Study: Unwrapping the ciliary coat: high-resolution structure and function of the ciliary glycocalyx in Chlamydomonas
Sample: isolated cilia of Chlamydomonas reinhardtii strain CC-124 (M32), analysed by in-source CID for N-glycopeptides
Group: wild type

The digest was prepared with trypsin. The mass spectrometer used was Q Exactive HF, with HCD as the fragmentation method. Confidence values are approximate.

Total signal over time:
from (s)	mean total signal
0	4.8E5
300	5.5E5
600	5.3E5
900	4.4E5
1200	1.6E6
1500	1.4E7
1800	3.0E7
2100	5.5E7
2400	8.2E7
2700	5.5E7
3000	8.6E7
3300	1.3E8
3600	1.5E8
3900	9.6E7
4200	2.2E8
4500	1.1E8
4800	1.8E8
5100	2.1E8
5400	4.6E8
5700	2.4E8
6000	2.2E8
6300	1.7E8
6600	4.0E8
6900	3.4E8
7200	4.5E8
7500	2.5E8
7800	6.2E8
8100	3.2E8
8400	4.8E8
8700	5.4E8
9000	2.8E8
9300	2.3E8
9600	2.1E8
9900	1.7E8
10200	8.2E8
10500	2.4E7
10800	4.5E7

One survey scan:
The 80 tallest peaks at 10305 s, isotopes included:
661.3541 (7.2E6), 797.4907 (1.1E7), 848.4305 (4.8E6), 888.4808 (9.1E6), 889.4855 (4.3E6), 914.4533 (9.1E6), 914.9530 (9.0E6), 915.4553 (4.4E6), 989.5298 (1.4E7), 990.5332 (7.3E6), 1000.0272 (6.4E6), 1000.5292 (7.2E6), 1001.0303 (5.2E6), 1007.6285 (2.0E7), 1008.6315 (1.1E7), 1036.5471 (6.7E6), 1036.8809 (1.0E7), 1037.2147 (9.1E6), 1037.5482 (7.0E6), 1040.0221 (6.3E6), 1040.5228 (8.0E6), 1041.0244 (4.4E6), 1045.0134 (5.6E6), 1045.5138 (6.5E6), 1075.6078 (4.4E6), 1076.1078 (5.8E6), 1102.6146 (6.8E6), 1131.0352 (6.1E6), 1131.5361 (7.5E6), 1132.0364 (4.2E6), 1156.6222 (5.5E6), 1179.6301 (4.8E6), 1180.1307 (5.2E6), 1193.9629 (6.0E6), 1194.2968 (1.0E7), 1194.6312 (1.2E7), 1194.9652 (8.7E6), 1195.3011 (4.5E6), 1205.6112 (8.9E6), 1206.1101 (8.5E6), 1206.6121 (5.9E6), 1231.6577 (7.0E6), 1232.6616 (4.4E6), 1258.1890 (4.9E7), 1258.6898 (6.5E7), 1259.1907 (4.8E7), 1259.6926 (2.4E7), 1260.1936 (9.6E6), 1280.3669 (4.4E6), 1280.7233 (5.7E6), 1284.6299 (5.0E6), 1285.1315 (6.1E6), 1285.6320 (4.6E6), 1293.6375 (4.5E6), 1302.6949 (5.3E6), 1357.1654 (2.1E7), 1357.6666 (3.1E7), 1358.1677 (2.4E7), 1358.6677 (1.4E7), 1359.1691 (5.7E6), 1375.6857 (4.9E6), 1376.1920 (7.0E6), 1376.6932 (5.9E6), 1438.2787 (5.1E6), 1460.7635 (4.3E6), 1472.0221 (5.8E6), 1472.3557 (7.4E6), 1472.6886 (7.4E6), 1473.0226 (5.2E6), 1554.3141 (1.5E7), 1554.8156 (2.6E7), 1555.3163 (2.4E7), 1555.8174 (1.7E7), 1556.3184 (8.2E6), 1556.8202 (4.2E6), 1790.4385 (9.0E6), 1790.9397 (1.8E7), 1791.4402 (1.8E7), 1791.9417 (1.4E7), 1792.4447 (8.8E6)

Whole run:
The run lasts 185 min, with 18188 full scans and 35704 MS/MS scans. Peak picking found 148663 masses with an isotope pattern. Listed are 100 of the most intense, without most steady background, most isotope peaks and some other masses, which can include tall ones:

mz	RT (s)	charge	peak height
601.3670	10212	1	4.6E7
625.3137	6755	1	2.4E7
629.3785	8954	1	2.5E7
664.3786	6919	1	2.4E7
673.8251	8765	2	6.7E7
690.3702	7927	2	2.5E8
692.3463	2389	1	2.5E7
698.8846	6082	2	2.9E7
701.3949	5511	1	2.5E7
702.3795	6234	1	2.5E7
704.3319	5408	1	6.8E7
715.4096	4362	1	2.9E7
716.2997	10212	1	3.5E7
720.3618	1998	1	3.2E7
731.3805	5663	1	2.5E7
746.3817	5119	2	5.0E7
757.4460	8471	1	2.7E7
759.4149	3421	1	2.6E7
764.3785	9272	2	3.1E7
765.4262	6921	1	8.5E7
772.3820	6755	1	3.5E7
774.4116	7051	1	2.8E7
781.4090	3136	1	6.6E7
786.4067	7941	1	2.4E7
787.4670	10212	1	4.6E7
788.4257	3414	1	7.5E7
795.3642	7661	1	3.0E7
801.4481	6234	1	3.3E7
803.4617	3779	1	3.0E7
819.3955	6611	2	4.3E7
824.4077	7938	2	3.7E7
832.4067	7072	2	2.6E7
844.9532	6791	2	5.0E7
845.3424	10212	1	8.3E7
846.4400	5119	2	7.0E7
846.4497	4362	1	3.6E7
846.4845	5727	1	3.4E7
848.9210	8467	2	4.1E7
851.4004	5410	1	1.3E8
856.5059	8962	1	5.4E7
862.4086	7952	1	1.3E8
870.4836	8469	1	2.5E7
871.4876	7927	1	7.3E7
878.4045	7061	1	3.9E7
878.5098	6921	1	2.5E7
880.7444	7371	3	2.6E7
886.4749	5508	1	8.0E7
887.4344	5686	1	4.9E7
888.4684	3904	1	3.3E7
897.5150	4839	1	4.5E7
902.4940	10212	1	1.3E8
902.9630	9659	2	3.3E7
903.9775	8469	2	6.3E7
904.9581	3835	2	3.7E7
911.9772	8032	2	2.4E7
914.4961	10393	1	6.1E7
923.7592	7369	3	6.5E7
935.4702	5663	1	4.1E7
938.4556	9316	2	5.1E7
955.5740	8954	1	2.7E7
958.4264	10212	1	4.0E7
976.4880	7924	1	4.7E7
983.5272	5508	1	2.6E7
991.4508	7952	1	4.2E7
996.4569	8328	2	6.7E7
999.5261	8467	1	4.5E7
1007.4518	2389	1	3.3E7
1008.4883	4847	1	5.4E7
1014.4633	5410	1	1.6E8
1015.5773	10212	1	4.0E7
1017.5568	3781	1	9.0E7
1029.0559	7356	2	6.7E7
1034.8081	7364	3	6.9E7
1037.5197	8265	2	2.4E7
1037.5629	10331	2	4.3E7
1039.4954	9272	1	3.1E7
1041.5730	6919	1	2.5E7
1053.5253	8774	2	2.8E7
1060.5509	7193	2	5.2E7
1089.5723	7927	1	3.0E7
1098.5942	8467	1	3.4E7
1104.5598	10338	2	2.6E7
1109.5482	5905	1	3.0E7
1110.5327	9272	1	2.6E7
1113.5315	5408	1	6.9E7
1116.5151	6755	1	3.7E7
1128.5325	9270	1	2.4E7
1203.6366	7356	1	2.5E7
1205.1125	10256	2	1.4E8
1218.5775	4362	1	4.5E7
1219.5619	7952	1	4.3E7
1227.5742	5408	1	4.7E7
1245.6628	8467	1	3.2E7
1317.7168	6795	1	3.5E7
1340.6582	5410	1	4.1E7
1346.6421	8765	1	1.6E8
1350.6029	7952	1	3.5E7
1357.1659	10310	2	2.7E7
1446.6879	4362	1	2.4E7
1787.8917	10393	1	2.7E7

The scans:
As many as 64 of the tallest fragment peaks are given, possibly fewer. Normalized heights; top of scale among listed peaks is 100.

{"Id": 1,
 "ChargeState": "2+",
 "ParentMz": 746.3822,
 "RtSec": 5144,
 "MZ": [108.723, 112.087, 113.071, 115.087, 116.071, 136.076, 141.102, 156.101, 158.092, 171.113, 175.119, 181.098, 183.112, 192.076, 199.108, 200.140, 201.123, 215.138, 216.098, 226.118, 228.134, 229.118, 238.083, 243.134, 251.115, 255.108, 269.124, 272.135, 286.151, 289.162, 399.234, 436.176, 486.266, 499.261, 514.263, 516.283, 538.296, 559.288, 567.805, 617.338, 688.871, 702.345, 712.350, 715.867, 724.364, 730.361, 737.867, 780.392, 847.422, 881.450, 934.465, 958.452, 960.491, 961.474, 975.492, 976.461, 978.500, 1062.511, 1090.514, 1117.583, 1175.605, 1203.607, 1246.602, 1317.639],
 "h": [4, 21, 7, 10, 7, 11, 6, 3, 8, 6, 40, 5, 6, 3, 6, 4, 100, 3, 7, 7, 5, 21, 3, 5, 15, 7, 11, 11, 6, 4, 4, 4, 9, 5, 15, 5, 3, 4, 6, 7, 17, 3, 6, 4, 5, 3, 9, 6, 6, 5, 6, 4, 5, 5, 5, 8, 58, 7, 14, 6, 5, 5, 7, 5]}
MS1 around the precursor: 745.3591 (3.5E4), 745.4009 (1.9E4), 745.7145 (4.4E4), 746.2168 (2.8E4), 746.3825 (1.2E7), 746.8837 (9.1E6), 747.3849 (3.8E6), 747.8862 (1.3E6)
ID: DIERPTYTNLNR, 99%
Protein: Tubulin alpha-1 chain (TUBA1, P09204) (or a close relative)
Peak assignments: 112.087 imm R-NH3 | 136.076 imm Y | 158.092 y1-NH3 | 171.113 PT-CO internal | 175.119 y1 | 181.098 PT-H2O internal | 199.108 PT internal | 200.140 NL-CO internal | 201.123 a2 | 215.138 IE-CO internal | 216.098 TN internal | 228.134 NL internal | 229.118 b2 | 243.134 IE internal | 272.135 y2-NH3 | 286.151 ER internal | 289.162 y2 | 399.234 IER internal | 486.266 a4 | 499.261 y4-NH3 | 514.263 b4 | 516.283 y4 | 559.288 y9-NH3++ | 567.805 y9++ | 617.338 y5 | 688.871 y11++ | 712.350 b6 | 737.867 precursor-NH3++ | 780.392 y6 | 881.450 y7 | 958.452 b8-H2O | 960.491 y8-H2O | 961.474 y8-NH3 | 976.461 b8 | 978.500 y8 | 1090.514 b9 | 1117.583 y9-NH3 | 1175.605 a10 | 1203.607 b10 | 1246.602 y10-NH3 | 1317.639 b11

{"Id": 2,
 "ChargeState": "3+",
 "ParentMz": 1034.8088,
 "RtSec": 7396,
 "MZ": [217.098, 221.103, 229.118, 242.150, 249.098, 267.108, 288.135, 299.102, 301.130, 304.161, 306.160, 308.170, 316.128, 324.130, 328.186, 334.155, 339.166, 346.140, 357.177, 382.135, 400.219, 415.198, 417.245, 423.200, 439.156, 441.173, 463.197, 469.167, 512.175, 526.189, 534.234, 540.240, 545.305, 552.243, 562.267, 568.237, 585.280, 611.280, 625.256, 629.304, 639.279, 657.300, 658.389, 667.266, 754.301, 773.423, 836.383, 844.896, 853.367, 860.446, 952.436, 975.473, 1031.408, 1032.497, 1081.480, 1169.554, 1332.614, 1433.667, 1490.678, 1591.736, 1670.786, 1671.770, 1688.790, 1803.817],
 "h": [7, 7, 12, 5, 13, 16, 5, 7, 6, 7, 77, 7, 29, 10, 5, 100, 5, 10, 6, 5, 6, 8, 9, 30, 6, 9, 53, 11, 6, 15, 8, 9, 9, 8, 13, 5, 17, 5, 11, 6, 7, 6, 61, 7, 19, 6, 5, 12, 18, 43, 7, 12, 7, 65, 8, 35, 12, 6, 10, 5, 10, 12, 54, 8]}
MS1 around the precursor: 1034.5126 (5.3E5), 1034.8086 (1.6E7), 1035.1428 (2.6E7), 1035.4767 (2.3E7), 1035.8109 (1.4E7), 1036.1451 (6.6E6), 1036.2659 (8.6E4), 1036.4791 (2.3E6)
ID: FWEVVSDEHGIDPTGTYHGDSDLQLER, 99%
Protein: Tubulin beta-1/beta-2 chain (TUBB1, P04690)
Peak assignments: 229.118 EV internal | 242.150 LQ internal | 249.098 EH-H2O internal | 267.108 EH internal | 288.135 WE-CO internal | 301.130 YH internal | 304.161 y2 | 306.160 a2 | 308.170 HGI internal | 316.128 WE internal | 324.130 EHG internal | 328.186 EVV internal | 334.155 b2 | 357.177 DLQ internal | 382.135 DEH internal | 400.219 y3-NH3 | 415.198 WEV internal | 417.245 y3 | 423.200 HGID internal | 439.156 DEHG internal | 463.197 b3 | 469.167 SDEH internal | 545.305 y4 | 562.267 b4 | 585.280 y10++ | 657.300 PTGTYH internal | 658.389 y5 | 773.423 y6 | 836.383 y15-NH3++ | 844.896 y15++ | 860.446 y7 | 975.473 y8 | 1032.497 y9 | 1169.554 y10 | 1332.614 y11 | 1433.667 y12 | 1490.678 y13 | 1591.736 y14 | 1670.786 y15-H2O | 1671.770 y15-NH3 | 1688.790 y15 | 1803.817 y16

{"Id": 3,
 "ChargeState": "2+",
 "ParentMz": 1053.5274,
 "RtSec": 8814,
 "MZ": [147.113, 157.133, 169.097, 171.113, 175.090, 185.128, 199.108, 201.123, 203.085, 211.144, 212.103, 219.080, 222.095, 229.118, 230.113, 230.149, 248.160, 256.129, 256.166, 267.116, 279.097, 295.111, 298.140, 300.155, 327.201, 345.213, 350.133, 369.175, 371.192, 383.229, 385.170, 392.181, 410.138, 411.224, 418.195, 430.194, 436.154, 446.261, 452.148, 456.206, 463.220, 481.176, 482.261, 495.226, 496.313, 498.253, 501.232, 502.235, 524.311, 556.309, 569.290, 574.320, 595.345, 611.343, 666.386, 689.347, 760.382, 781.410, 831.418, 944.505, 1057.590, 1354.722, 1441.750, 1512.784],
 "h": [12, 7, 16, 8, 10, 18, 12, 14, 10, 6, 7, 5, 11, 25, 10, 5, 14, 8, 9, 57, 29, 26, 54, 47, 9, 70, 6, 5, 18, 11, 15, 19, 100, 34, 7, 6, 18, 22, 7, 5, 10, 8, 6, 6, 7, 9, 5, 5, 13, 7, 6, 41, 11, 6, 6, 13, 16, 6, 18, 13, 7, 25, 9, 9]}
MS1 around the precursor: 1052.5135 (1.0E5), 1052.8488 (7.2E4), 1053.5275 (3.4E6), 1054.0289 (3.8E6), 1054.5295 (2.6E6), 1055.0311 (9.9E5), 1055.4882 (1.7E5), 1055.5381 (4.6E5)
ID: MYDLAASPAEILAADGATPTK, 99%
Protein: Uncharacterized protein (CHLRE_09g392867v5, A0A2K3DCH9)
Peak assignments: 147.113 y1 | 157.133 LA-CO internal | 169.097 PA internal | 171.113 TP-CO internal | 185.128 LA internal | 199.108 TP internal | 201.123 DL-CO internal | 212.103 AAS-H2O internal | 229.118 DL internal | 230.113 AAS internal | 230.149 y2-H2O | 248.160 y2 | 256.129 ASP internal | 256.166 LAA internal | 267.116 a2 | 279.097 YD internal | 295.111 b2 | 298.140 PAE internal | 300.155 DLA internal | 327.201 y3-H2O | 345.213 y3 | 371.192 DLAA internal | 385.170 SPAE internal | 392.181 YDL internal | 410.138 b3 | 411.224 PAEI internal | 446.261 y4 | 463.220 YDLA internal | 524.311 PAEIL internal | 556.309 y6-H2O | 574.320 y6 | 595.345 PAEILA internal | 689.347 y7 | 760.382 y8 | 831.418 y9 | 944.505 y10 | 1057.590 y11 | 1354.722 y14 | 1441.750 y15 | 1512.784 y16

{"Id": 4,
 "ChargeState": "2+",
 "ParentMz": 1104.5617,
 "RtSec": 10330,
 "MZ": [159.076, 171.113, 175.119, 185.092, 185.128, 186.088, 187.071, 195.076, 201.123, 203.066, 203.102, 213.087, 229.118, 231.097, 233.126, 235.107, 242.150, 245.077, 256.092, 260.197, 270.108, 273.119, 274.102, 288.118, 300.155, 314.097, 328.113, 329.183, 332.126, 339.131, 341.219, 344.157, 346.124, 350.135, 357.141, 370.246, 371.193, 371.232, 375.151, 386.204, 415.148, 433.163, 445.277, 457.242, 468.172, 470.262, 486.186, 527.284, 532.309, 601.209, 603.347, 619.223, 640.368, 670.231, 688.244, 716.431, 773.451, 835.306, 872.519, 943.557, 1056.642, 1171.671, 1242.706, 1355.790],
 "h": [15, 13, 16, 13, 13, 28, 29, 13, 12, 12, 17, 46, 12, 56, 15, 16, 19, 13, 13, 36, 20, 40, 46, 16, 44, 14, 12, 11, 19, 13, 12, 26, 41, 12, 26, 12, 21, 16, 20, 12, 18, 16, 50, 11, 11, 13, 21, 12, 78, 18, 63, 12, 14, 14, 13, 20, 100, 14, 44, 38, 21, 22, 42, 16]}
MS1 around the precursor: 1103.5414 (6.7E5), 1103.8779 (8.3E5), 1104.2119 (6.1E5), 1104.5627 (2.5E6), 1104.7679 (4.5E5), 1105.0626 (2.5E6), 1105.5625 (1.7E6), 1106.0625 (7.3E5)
ID: SGETEDSFIADLAVGLASGQIK, 99%
Protein: phosphopyruvate hydratase (CHLRE_12g513200v5, A8JH98)
Peak assignments: 159.076 AS internal | 171.113 AV internal | 185.128 IA internal | 186.088 GQ internal | 187.071 GE internal | 201.123 DL-CO internal | 203.066 DS internal | 203.102 ET-CO internal | 213.087 ET-H2O internal | 229.118 DL internal | 231.097 ET internal | 235.107 SF internal | 242.150 QI internal | 245.077 ED internal | 256.092 b3-H2O | 260.197 y2 | 270.108 GET-H2O internal | 273.119 SGQ internal | 274.102 b3 | 288.118 GET internal | 300.155 IAD internal | 328.113 TED-H2O internal | 329.183 GLAS internal | 332.126 DSF-H2O internal | 341.219 LAVG internal | 344.157 ASGQ internal | 346.124 TED internal | 350.135 DSF internal | 357.141 b4-H2O | 370.246 y3-H2O | 371.193 ADLA internal | 371.232 y3-NH3 | 375.151 b4 | 386.204 SGQI internal | 445.277 y4 | 486.186 b5-H2O | 532.309 y5 | 601.209 b6-H2O | 603.347 y6 | 619.223 b6 | 688.244 b7-H2O | 716.431 y7 | 773.451 y8 | 835.306 b8-H2O | 872.519 y9 | 943.557 y10 | 1056.642 y11 | 1171.671 y12 | 1242.706 y13 | 1355.790 y14

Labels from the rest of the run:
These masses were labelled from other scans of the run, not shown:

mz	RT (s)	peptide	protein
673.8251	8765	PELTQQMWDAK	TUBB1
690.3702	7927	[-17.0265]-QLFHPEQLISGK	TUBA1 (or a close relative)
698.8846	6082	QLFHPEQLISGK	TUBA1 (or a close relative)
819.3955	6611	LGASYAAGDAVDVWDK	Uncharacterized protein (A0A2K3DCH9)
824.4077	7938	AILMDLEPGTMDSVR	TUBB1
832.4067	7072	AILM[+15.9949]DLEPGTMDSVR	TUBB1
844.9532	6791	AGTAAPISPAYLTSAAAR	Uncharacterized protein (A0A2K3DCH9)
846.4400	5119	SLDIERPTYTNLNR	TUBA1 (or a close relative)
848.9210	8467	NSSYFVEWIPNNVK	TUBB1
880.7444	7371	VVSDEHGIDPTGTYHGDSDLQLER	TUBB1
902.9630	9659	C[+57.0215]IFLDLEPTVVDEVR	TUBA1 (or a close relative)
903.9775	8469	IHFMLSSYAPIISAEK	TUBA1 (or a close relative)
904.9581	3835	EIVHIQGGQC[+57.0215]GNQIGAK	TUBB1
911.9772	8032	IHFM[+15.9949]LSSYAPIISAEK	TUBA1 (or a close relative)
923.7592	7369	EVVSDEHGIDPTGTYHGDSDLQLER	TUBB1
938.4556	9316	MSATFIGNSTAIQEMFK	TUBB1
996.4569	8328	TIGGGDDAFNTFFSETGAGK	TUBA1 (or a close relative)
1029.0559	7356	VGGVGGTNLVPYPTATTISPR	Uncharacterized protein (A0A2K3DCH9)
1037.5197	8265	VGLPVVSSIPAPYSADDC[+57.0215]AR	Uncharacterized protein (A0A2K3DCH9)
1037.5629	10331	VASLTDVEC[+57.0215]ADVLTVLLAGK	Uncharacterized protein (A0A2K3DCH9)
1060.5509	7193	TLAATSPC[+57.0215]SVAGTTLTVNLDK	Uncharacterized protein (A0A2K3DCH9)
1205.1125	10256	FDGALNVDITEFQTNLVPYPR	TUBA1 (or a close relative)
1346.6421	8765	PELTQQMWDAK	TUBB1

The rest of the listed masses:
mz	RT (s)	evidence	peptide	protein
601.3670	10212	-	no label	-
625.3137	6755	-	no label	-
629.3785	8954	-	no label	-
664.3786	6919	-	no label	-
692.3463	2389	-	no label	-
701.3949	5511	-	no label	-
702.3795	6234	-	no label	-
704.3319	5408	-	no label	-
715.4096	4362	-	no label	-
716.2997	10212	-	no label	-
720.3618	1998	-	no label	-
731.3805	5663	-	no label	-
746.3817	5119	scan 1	DIERPTYTNLNR	TUBA1 (or a close relative)
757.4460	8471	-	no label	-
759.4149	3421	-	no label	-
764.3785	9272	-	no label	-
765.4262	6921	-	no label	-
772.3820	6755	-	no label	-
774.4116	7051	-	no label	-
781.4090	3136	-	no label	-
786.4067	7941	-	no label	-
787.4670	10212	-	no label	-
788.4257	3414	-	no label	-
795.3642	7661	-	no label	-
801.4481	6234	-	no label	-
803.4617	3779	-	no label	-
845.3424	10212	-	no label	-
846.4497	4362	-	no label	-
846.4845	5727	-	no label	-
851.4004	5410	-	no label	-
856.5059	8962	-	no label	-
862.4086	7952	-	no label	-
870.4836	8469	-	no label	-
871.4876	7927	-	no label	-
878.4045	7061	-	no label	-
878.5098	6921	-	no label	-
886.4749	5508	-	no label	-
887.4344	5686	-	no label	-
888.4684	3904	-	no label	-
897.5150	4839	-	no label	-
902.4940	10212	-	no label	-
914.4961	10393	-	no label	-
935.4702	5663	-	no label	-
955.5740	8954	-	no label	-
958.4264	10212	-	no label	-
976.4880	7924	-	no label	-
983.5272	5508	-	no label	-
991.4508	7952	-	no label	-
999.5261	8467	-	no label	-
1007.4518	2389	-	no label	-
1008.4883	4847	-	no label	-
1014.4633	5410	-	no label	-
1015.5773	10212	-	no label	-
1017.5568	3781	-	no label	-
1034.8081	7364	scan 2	FWEVVSDEHGIDPTGTYHGDSDLQLER	TUBB1
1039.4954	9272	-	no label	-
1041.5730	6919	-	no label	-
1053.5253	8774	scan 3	MYDLAASPAEILAADGATPTK	Uncharacterized protein (A0A2K3DCH9)
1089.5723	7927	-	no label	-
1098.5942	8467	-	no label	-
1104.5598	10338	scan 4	SGETEDSFIADLAVGLASGQIK	phosphopyruvate hydratase (A8JH98)
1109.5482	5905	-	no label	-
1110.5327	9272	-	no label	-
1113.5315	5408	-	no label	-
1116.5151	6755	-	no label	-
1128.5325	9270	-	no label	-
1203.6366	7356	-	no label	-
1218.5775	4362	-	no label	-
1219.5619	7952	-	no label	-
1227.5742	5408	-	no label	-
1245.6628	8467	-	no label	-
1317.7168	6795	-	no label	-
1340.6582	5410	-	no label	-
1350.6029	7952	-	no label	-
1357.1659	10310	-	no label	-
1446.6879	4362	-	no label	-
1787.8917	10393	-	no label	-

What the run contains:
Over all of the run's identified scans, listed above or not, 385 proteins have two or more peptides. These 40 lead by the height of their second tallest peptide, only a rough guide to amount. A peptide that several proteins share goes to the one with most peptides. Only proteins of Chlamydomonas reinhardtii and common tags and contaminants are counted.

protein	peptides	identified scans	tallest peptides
Tubulin alpha-1 chain (TUBA1, P09204)	64	240	2.5E8 1.4E8 7.0E7
Tubulin beta-1/beta-2 chain (TUBB1, P04690)	70	257	1.1E8 6.9E7 6.7E7
Uncharacterized protein (CHLRE_09g392867v5, A0A2K3DCH9)	184	346	6.7E7 5.2E7 5.0E7
phosphopyruvate hydratase (CHLRE_12g513200v5, A8JH98)	24	49	2.6E7 1.4E7 6.1E6
Fungal lipase-type domain-containing protein (CHLRE_09g390615v5, A0A2K3DE56)	33	53	2.3E7 1.3E7 1.1E7
FAS1 domain-containing protein (CHLRE_09g394200v5, A0A2K3DDA0)	22	31	7.9E6 7.4E6 4.8E6
RIB72 protein (CHLRE_02g091700v5, Q8LKK4)	29	49	1.3E7 6.8E6 5.6E6
Elongation factor Tu, chloroplastic (CHLRE_12g498600v5, A0A2K3D3E1)	19	33	1.5E7 6.8E6 5.4E6
Uncharacterized protein (CHLRE_17g703850v5, A8IPZ5)	14	15	1.2E7 6.3E6 2.1E6
Tyrosine-protein kinase ephrin type A/B receptor-like domain-containing protein (CHLRE_16g650600v5, A8J9H7)	31	42	5.9E6 5.9E6 4.9E6
Flagellar associated protein (CHLRE_14g614850v5, A0A2K3CXH6)	48	65	9.6E6 5.7E6 5.5E6
Phototropin (PHOT, Q8LPD9)	15	23	6.8E6 5.3E6 4.2E6
Cell wall glycoprotein GP2 (gp2, A1KR25)	17	27	1.1E7 4.9E6 3.8E6
Dynein beta chain, flagellar outer arm (ODA4, Q39565)	71	96	5.3E6 4.3E6 2.7E6
Parkin-co-regulated gene product (PACRG, B1B601)	8	11	4.6E6 4.2E6 3.0E6
Calmodulin (P04352)	8	11	8.6E6 4.0E6 2.4E6
Uncharacterized protein (CHLRE_02g142126v5, A8JDK1)	6	9	5.5E6 3.9E6 1.2E6
Peptidyl-prolyl cis-trans isomerase (cyp1, O65104)	6	15	2.1E7 3.6E6 8.3E5
Uncharacterized protein (CHLRE_12g531800v5, A8IVW2)	14	22	3.9E6 3.5E6 3.0E6
Radial spoke head protein 9 homolog (RSP9, Q27YU5)	9	13	9.7E6 3.3E6 5.4E5
Tektin (CHLREDRAFT_24358, A8J8F6)	16	28	3.8E6 3.2E6 2.1E6
adenylate kinase (CHLRE_01g029750v5, A0A2K3E6L7)	24	35	5.4E6 3.1E6 2.0E6
Uncharacterized protein (CHLRE_06g261900v5, A8HXB8)	7	9	5.4E6 3.1E6 2.1E6
Dynein alpha chain, flagellar outer arm (ODA11, Q39610)	80	111	3.1E6 2.8E6 2.6E6
isocitrate lyase (CHLRE_06g282800v5, A8J244)	21	38	3.4E6 2.8E6 1.7E6
Cilia- and flagella-associated protein 52 (CFAP52, A8ILK1)	19	27	9.4E6 2.8E6 1.8E6
Sperm-associated antigen 6 (CHLRE_09g394251v5, A0A2K3DEG1)	12	17	3.4E6 2.8E6 1.9E6
Nucleoside diphosphate kinase (CHLRE_16g650550v5, A8J9H8)	4	8	4.0E6 2.8E6 1.5E6
Actin (P53498)	15	20	3.1E6 2.7E6 1.7E6
Flagellar radial spoke protein 2 (RSP2, Q6UBQ3)	20	27	4.5E6 2.6E6 2.0E6
Dynein gamma chain, flagellar outer arm (ODA2, Q39575)	69	96	4.2E6 2.4E6 2.3E6
EF-hand domain-containing protein (CHLRE_07g347050v5, A0A2K3DL29)	6	12	3.8E6 2.3E6 1.9E6
Calcium-transporting ATPase (CHLRE_02g145100v5, A0A2K3E3U6)	23	29	2.2E6 2.2E6 1.7E6
ADP-ribosylation factor (CHLRE_02g142687v5, A8IL29)	7	14	3.8E6 2.2E6 1.7E6
WW domain-containing protein (CHLRE_06g278234v5, A0A2K3DP80)	6	6	2.4E6 2.2E6 1.2E6
Dynein light chain roadblock (LC7, Q9SWQ6)	4	8	3.5E6 2.1E6 9.4E5
Dynein-1-beta heavy chain, flagellar inner arm I1 complex (DHC10, Q9MBF8)	32	41	2.3E6 2.0E6 1.6E6
Flagellar radial spoke protein 1 (RSP1, Q27YU0)	27	37	4.8E6 2.0E6 1.1E6
Cilia- and flagella-associated protein 77 (CFAP77, A8IB22)	11	14	3.5E6 2.0E6 8.2E5
ADP-ribosylation factor-like protein 3 (ARL3, A8ISN6)	4	4	2.1E6 2.0E6 1.1E6